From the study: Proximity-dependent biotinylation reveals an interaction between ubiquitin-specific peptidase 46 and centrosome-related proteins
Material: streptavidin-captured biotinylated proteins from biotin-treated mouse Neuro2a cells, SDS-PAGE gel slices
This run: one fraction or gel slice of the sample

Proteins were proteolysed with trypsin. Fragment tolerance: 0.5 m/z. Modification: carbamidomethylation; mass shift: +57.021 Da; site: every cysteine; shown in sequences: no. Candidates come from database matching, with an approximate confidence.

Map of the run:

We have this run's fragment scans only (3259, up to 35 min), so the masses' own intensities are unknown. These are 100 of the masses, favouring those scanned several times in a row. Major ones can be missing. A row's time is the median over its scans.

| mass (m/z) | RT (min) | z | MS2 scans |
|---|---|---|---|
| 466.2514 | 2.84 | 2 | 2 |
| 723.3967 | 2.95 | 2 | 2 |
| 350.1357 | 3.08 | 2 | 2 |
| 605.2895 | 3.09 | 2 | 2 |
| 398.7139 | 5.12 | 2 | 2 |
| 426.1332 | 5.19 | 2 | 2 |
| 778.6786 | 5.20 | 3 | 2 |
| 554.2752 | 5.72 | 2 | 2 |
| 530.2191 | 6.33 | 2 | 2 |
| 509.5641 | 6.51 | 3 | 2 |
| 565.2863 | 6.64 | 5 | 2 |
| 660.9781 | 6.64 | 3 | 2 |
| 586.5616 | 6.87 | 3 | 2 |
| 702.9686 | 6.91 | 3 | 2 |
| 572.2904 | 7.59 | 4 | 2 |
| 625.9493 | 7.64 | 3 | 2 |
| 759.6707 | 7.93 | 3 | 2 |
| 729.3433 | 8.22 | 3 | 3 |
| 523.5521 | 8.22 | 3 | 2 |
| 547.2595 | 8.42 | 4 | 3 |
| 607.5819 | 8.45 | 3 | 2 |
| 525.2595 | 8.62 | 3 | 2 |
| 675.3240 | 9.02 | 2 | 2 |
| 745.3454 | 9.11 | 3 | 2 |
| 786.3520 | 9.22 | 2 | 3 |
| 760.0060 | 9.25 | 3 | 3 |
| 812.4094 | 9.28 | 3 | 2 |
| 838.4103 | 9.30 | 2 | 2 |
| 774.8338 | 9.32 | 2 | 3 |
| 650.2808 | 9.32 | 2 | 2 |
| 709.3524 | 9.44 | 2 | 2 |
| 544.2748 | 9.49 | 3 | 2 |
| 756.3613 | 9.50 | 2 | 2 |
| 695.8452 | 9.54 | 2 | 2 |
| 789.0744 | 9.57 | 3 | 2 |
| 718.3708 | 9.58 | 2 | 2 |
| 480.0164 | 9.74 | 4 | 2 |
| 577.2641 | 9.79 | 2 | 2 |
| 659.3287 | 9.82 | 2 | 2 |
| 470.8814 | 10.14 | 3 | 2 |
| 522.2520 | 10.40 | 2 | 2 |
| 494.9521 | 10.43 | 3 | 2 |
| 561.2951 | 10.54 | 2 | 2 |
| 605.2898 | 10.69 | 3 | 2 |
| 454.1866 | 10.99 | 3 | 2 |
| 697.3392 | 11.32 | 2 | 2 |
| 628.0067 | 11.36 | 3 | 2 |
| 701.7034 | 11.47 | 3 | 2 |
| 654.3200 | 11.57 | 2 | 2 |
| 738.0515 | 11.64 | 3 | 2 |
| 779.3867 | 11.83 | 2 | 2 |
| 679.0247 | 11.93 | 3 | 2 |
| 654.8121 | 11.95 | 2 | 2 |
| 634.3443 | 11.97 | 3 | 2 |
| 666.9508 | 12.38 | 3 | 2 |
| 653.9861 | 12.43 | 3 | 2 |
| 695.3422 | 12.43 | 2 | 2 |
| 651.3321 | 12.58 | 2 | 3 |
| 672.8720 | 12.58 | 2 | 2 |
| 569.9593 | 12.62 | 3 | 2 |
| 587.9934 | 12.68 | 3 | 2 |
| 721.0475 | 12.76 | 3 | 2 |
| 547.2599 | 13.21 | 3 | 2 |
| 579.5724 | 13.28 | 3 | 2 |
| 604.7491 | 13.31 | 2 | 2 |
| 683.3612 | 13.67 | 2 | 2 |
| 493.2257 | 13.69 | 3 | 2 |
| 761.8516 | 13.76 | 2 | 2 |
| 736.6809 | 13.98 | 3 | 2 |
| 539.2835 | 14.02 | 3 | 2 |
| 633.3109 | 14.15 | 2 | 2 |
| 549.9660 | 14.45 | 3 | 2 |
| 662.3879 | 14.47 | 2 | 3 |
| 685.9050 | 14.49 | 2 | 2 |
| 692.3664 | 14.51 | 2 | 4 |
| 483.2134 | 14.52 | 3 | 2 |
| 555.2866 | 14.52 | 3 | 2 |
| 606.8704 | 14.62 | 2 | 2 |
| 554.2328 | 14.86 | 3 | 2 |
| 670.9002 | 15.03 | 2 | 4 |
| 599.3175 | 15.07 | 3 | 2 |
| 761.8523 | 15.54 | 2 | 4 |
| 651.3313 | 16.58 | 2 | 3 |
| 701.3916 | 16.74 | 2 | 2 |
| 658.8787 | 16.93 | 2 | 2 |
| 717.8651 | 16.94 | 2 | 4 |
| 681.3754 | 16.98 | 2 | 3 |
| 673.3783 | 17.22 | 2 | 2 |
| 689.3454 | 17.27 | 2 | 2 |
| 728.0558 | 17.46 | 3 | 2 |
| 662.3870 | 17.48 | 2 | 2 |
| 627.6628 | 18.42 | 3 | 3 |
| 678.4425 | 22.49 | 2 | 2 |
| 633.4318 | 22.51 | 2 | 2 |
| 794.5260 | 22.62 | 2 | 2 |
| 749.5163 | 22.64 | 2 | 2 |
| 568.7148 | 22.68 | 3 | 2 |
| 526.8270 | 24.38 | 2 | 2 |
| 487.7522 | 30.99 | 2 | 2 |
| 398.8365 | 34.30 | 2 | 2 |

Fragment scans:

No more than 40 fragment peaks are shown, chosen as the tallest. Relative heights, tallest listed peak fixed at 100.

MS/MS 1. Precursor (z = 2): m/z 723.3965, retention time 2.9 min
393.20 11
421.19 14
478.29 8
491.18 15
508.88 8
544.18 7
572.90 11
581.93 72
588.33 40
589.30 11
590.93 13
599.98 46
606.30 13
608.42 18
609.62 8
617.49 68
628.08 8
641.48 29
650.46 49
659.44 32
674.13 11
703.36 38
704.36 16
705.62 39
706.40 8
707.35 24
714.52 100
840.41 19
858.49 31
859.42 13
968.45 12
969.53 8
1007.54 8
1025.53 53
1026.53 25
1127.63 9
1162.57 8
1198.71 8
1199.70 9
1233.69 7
Matched peaks: 491.18 -> y5 | 588.33 -> y6 | 840.41 -> y8 | 968.45 -> y9 | 1025.53 -> y10 | 1162.57 -> y11 | 581.93 -> y11 2+ | 1233.69 -> y12 | 617.49 -> y12 2+ | 674.13 -> y13 2+ | 421.19 -> b4 | 478.29 -> b5 | 606.30 -> b6 | 858.49 -> b8 | 1127.63 -> b11 | 1198.71 -> b12 | 599.98 -> b12 2+ | 650.46 -> b13 2+ | 707.35 -> y7-H2O | 1007.54 -> y10-H2O | 572.90 -> y11-H2O 2+ | 608.42 -> y12-H2O 2+ | 703.36 -> b7-H2O | 393.20 -> a4 | 714.52 -> parent-H2O 2+ | 859.42 -> b8 13C | 969.53 -> y9 13C | 1026.53 -> y10 13C
Best hit: VIAHGKDHPTAATK
Confidence: 0.99
Alternatives: n/a

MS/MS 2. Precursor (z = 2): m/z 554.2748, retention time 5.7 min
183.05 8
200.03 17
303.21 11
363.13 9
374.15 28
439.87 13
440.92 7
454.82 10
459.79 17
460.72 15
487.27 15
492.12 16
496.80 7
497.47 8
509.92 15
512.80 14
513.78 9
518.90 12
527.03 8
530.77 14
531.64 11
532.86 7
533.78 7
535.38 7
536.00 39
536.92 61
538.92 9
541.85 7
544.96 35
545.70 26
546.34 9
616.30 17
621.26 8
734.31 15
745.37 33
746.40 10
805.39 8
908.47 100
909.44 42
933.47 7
Matched peaks: 303.21 -> y2 | 374.15 -> y3 | 487.27 -> y4 | 616.30 -> y5 | 745.37 -> y6 | 908.47 -> y7 | 454.82 -> y7 2+ | 518.90 -> y8 2+ | 200.03 -> b2 | 363.13 -> b3 | 492.12 -> b4 | 621.26 -> b5 | 734.31 -> b6 | 805.39 -> b7 | 933.47 -> b8 | 509.92 -> y8-H2O 2+ | 183.05 -> b2-NH3 | 544.96 -> parent-H2O 2+ | 746.40 -> y6 13C | 909.44 -> y7 13C
Best hit: AQYEEIAQR
Confidence: 0.99
Alternatives: n/a

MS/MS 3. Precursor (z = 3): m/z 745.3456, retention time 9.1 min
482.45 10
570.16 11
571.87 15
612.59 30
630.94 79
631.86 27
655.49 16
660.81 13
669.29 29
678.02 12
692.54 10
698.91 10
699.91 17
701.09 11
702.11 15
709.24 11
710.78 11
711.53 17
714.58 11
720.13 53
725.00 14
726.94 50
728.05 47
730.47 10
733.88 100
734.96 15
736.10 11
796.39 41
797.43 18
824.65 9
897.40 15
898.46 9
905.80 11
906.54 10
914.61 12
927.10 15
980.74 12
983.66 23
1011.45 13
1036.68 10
Matched peaks: 796.39 -> y6 | 897.40 -> y7 | 1011.45 -> y8 | 678.02 -> y11 2+ | 612.59 -> b11 2+ | 720.13 -> b13 2+ | 914.61 -> b16 2+ | 570.16 -> y4 or y9 2+ | 797.43 -> y6 13C | 898.46 -> y7 13C
Best hit: LHISPSNMTNQNTPEYMEK
Confidence: 0.90
Alternatives: n/a

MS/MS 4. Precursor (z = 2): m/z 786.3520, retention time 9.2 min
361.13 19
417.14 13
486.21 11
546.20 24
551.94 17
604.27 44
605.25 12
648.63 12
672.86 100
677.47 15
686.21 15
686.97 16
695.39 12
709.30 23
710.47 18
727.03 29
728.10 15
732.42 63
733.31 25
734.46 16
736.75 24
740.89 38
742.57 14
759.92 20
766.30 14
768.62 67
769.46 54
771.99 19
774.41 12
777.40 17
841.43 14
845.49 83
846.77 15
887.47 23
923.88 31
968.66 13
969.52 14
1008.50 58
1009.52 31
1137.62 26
Matched peaks: 361.13 -> y3 | 604.27 -> y5 | 732.42 -> y6 | 845.49 -> y7 | 1008.50 -> y8 | 1137.62 -> y9 | 968.66 -> b8 | 417.14 -> b4-H2O | 546.20 -> b5-H2O | 709.30 -> b6-H2O | 777.40 -> parent-H2O 2+ | 605.25 -> y5 13C | 733.31 -> y6 13C | 1009.52 -> y8 13C
Best hit: EASFEYLQNEGER
Confidence: 0.99
Alternatives: n/a

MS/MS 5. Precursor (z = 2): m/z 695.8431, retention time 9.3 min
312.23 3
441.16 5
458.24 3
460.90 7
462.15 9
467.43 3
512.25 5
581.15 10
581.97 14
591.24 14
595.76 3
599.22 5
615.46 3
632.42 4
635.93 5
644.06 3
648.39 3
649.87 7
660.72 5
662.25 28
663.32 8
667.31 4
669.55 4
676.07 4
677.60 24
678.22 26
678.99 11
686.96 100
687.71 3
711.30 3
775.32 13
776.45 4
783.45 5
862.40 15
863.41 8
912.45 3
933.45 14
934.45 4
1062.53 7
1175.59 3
Matched peaks: 462.15 -> y4 | 591.24 -> y5 | 662.25 -> y6 | 775.32 -> y7 | 862.40 -> y8 | 933.45 -> y9 | 467.43 -> y9 2+ | 1062.53 -> y10 | 1175.59 -> y11 | 458.24 -> b4 | 312.23 -> b3-NH3 | 441.16 -> b4-NH3 | 512.25 -> b5-NH3 | 599.22 -> b6-NH3 | 711.30 -> b7-H2O | 783.45 -> b8-NH3 | 912.45 -> b9-NH3 | 686.96 -> parent-H2O 2+ | 663.32 -> y6 13C | 776.45 -> y7 13C | 863.41 -> y8 13C | 934.45 -> y9 13C
Best hit: QSLEASLAETEGR
Confidence: 0.99
Alternatives: n/a

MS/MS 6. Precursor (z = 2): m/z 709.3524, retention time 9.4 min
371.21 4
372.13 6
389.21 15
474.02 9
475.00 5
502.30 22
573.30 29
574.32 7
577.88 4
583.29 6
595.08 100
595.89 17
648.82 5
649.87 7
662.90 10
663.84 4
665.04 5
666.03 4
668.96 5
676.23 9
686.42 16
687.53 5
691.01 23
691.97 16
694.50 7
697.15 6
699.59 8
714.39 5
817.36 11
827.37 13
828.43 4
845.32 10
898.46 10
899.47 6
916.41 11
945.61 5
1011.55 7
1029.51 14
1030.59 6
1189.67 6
Matched peaks: 389.21 -> y3 | 502.30 -> y4 | 573.30 -> y5 | 686.42 -> y6 | 817.36 -> y7 | 945.61 -> y8 | 1189.67 -> y10 | 595.08 -> y10 2+ | 845.32 -> b7 | 916.41 -> b8 | 1029.51 -> b9 | 371.21 -> y3-H2O | 372.13 -> y3-NH3 | 583.29 -> b5-H2O | 714.39 -> b6-H2O | 827.37 -> b7-H2O | 898.46 -> b8-H2O | 1011.55 -> b9-H2O | 574.32 -> y5 13C | 687.53 -> y6 13C | 1030.59 -> b9 13C
Best hit: EVDEQMLAIQNK
Confidence: 0.99
Alternatives: n/a

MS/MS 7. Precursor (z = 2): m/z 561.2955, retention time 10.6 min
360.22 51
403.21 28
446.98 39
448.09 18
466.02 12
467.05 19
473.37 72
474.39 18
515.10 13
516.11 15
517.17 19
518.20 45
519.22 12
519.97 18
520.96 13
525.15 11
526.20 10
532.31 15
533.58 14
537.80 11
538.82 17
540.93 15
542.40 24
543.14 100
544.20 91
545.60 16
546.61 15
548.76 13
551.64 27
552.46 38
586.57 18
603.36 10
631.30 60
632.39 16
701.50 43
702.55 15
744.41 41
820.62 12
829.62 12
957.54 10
Matched peaks: 360.22 -> y3 | 473.37 -> y4 | 586.57 -> y5 | 701.50 -> y6 | 829.62 -> y7 | 403.21 -> b3-H2O | 518.20 -> b4-H2O | 631.30 -> b5-H2O | 744.41 -> b6-H2O | 957.54 -> b8-H2O | 552.46 -> parent-H2O 2+ | 474.39 -> y4 13C | 632.39 -> b5-H2O 13C | 702.55 -> y6 13C
Best hit: EYQDLLNVK
Confidence: 0.99
Alternatives: n/a

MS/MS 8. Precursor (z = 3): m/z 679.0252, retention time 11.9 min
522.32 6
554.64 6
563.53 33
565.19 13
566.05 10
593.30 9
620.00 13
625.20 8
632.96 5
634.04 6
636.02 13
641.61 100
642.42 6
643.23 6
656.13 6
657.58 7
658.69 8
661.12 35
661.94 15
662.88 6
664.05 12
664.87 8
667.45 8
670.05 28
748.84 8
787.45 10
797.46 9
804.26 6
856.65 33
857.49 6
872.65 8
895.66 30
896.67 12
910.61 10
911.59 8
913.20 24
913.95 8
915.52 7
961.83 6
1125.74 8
Matched peaks: 593.30 -> y5 | 787.45 -> y7 | 915.52 -> y8 | 1125.74 -> y10 | 563.53 -> y10 2+ | 620.00 -> y11 2+ | 856.65 -> y15 2+ | 913.20 -> y16 2+ | 961.83 -> y17 2+ | 641.61 -> y17 3+ | 797.46 -> b7 | 910.61 -> b8 | 625.20 -> b11 2+ | 895.66 -> b16 2+ | 748.84 -> y13 2+ or b14-H2O 2+
Best hit: IPLSQEEIPLQGHAFEAR
Confidence: 0.99
Alternatives: n/a

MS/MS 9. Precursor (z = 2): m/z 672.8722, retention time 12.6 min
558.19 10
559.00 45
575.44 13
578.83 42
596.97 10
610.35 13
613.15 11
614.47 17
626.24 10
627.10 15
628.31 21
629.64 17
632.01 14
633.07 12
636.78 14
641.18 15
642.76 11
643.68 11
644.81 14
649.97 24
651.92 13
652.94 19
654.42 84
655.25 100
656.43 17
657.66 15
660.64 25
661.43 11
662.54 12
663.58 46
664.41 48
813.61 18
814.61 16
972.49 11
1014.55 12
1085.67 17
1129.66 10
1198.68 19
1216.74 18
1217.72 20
Matched peaks: 813.61 -> y7 | 1014.55 -> y9 | 1129.66 -> y10 | 1216.74 -> y11 | 972.49 -> b9 | 1085.67 -> b10 | 1198.68 -> b11 | 663.58 -> parent-H2O 2+
Best hit: KSDSNPLTEILK
Confidence: 0.99
Alternatives: n/a

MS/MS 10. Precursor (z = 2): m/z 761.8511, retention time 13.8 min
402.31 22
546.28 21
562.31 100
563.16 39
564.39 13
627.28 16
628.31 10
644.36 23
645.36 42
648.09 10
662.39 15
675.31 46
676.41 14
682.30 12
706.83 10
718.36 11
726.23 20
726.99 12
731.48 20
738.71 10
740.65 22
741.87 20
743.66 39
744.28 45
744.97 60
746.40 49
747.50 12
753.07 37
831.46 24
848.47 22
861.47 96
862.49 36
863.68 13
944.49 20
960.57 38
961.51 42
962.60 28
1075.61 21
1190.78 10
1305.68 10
Matched peaks: 402.31 -> y3 | 562.31 -> y4 | 675.31 -> y5 | 746.40 -> y6 | 861.47 -> y7 | 960.57 -> y8 | 1075.61 -> y9 | 662.39 -> b6 | 848.47 -> b8 | 961.51 -> b9 | 546.28 -> b5-NH3 | 644.36 -> b6-H2O | 831.46 -> b8-NH3 | 944.49 -> b9-NH3 | 753.07 -> parent-H2O 2+ | 563.16 -> y4 13C | 676.41 -> y5 13C | 747.50 -> y6 13C | 862.49 -> y7 13C | 962.60 -> b9 13C
Best hit: AFDNDVDALCNLR
Confidence: 0.99
Alternatives: n/a

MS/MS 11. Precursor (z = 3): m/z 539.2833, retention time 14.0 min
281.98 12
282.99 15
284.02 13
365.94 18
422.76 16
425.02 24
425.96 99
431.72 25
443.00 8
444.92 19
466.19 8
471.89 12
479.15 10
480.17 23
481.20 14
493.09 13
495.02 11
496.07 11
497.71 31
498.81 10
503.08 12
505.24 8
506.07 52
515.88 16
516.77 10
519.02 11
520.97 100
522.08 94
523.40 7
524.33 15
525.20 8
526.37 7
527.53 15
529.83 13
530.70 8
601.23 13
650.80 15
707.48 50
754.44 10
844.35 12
Matched peaks: 431.72 -> y8 2+ | 754.44 -> b7 | 425.96 -> b8 2+ | 505.24 -> b10 2+ | 707.48 -> y13-H2O 2+
Best hit: AILVDLEPGTMDSVR
Confidence: 0.60
Alternatives: n/a

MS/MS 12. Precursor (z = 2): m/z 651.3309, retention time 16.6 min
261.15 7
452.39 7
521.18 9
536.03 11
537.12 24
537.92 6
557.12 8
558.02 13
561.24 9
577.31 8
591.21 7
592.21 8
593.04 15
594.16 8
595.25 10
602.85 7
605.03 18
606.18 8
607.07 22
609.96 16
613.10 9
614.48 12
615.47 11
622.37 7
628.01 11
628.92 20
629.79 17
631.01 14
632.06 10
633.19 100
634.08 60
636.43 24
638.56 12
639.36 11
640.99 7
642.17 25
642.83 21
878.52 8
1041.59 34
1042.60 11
Matched peaks: 452.39 -> y4 | 636.43 -> y6 | 878.52 -> y8 | 1041.59 -> y9 | 261.15 -> b2 | 521.18 -> b4-NH3 or y9 2+ | 642.17 -> parent-H2O 2+ | 1042.60 -> y9 13C
Best hit: IFYNQAIMSSK
Confidence: 0.99
Alternatives: n/a

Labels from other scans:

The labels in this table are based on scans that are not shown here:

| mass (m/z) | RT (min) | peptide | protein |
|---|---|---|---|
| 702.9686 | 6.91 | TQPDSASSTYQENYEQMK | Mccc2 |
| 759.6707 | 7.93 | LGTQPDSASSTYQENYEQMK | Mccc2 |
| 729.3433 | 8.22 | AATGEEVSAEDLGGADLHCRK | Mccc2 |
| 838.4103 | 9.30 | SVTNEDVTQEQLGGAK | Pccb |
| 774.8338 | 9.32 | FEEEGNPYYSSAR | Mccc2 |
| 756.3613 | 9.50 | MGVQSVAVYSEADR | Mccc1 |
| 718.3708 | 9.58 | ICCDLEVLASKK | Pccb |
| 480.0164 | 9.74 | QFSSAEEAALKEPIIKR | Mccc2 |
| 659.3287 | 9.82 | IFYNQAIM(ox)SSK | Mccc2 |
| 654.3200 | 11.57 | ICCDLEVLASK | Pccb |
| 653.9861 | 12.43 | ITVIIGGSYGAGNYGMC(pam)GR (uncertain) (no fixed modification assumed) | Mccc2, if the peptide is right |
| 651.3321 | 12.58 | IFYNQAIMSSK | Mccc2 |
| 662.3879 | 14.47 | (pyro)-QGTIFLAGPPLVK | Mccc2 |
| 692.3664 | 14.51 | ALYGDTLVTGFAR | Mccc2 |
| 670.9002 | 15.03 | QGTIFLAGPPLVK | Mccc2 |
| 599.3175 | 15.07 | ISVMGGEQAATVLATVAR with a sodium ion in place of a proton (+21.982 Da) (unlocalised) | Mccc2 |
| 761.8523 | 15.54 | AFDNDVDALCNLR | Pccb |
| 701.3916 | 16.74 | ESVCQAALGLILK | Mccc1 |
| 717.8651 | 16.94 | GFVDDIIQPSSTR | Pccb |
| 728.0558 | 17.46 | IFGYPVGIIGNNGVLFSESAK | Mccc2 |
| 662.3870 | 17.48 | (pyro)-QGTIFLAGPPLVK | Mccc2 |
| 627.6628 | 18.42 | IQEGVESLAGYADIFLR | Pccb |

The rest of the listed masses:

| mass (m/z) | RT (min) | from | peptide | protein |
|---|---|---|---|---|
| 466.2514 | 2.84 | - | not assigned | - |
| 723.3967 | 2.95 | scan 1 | VIAHGKDHPTAATK | Pc |
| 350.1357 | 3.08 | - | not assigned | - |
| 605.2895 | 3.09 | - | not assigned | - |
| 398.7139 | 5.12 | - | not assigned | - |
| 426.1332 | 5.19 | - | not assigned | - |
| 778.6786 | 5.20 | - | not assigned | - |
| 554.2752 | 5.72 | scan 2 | AQYEEIAQR | KRT2 of Homo sapiens (or a close relative), a contaminant |
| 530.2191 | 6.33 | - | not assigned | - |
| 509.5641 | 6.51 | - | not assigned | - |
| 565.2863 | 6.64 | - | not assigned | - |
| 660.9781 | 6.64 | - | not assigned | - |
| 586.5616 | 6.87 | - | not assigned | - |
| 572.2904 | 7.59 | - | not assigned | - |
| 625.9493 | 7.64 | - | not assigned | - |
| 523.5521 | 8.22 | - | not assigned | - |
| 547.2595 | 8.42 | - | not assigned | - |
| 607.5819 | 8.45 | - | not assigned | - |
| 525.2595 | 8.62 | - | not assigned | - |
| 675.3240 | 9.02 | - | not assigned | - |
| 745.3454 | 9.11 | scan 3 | LHISPSNMTNQNTPEYMEK | Hdac2 |
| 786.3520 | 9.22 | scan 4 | EASFEYLQNEGER | Acaca (or a close relative) |
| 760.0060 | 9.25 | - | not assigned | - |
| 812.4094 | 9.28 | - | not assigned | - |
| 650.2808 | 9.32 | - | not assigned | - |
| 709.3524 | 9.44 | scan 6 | EVDEQMLAIQNK | Tubb6 |
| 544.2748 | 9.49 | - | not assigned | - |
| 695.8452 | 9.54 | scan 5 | QSLEASLAETEGR | KRT10 of Homo sapiens (or a close relative), a contaminant |
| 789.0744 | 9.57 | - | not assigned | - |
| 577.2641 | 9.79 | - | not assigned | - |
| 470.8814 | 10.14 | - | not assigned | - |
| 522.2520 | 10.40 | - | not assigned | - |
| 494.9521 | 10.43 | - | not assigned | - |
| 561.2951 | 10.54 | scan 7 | EYQDLLNVK | Vim (or a close relative) |
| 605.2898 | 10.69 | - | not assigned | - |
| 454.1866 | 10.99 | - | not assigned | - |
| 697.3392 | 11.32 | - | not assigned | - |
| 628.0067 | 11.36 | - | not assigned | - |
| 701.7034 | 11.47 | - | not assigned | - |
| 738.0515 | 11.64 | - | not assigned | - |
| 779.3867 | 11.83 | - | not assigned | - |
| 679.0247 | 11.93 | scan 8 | IPLSQEEIPLQGHAFEAR | Mccc1 |
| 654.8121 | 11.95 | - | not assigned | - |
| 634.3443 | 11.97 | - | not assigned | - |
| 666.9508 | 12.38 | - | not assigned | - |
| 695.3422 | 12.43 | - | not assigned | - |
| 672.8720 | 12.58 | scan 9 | KSDSNPLTEILK | Rbm17 |
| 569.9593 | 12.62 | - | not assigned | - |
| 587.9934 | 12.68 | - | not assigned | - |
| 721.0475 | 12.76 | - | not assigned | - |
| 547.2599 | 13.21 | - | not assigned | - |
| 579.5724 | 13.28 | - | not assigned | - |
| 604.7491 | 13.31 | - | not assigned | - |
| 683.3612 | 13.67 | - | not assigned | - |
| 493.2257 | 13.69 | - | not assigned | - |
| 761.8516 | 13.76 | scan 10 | AFDNDVDALCNLR | Pccb |
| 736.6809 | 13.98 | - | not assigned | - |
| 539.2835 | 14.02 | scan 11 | AILVDLEPGTMDSVR (uncertain) | Tubb2b (or a close relative), if the peptide is right |
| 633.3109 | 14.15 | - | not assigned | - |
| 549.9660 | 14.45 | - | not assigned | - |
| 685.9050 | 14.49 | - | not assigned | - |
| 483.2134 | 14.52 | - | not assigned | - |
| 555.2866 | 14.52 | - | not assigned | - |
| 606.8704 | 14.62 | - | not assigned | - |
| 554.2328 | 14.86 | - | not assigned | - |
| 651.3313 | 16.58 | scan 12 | IFYNQAIMSSK | Mccc2 |
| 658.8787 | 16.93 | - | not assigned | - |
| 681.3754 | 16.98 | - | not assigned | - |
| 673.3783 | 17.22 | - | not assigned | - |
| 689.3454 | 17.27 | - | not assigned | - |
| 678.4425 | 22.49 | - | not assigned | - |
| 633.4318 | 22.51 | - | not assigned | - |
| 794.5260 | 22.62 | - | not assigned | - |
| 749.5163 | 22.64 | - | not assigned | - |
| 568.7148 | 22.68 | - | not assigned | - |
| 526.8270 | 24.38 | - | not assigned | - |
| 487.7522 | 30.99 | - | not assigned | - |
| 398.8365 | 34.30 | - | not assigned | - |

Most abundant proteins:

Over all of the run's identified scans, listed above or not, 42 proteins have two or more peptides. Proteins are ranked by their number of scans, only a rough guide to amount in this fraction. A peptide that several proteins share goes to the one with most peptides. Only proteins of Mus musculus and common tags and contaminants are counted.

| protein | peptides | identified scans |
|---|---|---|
| Methylcrotonoyl-CoA carboxylase beta chain, mitochondrial (Mccc2, Q3ULD5) | 62 | 177 |
| Propionyl-CoA carboxylase beta chain, mitochondrial (Pccb, Q99MN9) | 34 | 97 |
| Acetyl-CoA carboxylase 1 (Acaca, Q5SWU9) | 44 | 49 |
| Pyruvate carboxylase, mitochondrial (Pc, Q05920) | 37 | 48 |
| Tubulin beta-4B chain (Tubb4b, P68372) | 19 | 36 |
| Propionyl-CoA carboxylase alpha chain, mitochondrial (Pcca, Q91ZA3) | 24 | 28 |
| Peripherin (Prph, P15331) | 21 | 23 |
| Methylcrotonoyl-CoA carboxylase subunit alpha, mitochondrial (Mccc1, Q99MR8) | 19 | 21 |
| Keratin, type II cytoskeletal 1 (KRT1, P04264, Homo sapiens), a common contaminant | 17 | 21 |
| Lipoamide acyltransferase component of branched-chain alpha-keto acid dehydrogenase complex, mitochondrial (Dbt, P53395) | 15 | 18 |
| Keratin, type I cytoskeletal 10 (KRT10, P13645, Homo sapiens), a common contaminant | 15 | 17 |
| Phenylalanine--tRNA ligase alpha subunit (Farsa, Q8C0C7) | 14 | 15 |
| ATP synthase F(1) complex subunit alpha, mitochondrial (Atp5f1a, Q03265) | 14 | 14 |
| Tubulin alpha-1A chain (Tuba1a, P68369) (or a close relative) | 9 | 11 |
| Tubulin beta-2B chain (Tubb2b, Q9CWF2) | 5 | 10 |
| Protein RCC2 (Rcc2, Q8BK67) | 8 | 9 |
| Tubulin beta-3 chain (Tubb3, Q9ERD7) | 6 | 8 |
| Histone deacetylase 2 (Hdac2, P70288) | 5 | 8 |
| Tubulin beta-6 chain (Tubb6, Q922F4) | 4 | 7 |
| Trypsin (P00761, Sus scrofa), a common contaminant | 3 | 7 |
| Pyruvate dehydrogenase protein X component, mitochondrial (Pdhx, Q8BKZ9) | 5 | 6 |
| Splicing factor 45 (Rbm17, Q8JZX4) | 5 | 6 |
| Keratin, type II cytoskeletal 2 epidermal (KRT2, P35908, Homo sapiens), a common contaminant | 5 | 6 |
| Cleavage and polyadenylation specificity factor subunit 7 (Cpsf7, Q8BTV2) | 4 | 5 |
| Keratin, type I cytoskeletal 9 (KRT9, P35527, Homo sapiens), a common contaminant | 4 | 5 |
| Heat shock cognate 71 kDa protein (Hspa8, P63017) | 4 | 4 |
| Vimentin (Vim, P20152) | 3 | 4 |
| ATP synthase F(1) complex catalytic subunit beta, mitochondrial (Atp5f1b, P56480) | 3 | 4 |
| Probable ATP-dependent RNA helicase DDX5 (Ddx5, Q61656) | 3 | 3 |
| T-complex protein 1 subunit delta (Cct4, P80315) | 3 | 3 |
| Small ribosomal subunit protein eS25 (Rps25, P62852) | 2 | 2 |
| Histone H4 (H4c1, P62806) | 2 | 2 |
| Fatty acyl-CoA reductase 1 (Far1, Q922J9) | 2 | 2 |
| SERPINE1 mRNA-binding protein 1 (Serbp1, Q9CY58) | 2 | 2 |
| Aspartate--tRNA ligase, cytoplasmic (Dars1, Q922B2) | 2 | 2 |
| Splicing factor 3A subunit 3 (Sf3a3, Q9D554) | 2 | 2 |
| Myelin expression factor 2 (Myef2, Q8C854) | 2 | 2 |
| RNA-splicing ligase RtcB homolog (Rtcb, Q99LF4) | 2 | 2 |
| D-3-phosphoglycerate dehydrogenase (Phgdh, Q61753) | 2 | 2 |
| Tubulin beta-5 chain (Tubb5, P99024) | 2 | 2 |
| Dihydrolipoyl dehydrogenase, mitochondrial (Dld, O08749) | 2 | 2 |
| Isoform 1 of Transcription factor 4 (Tcf4, Q60722-2) (or a close relative) | 2 | 2 |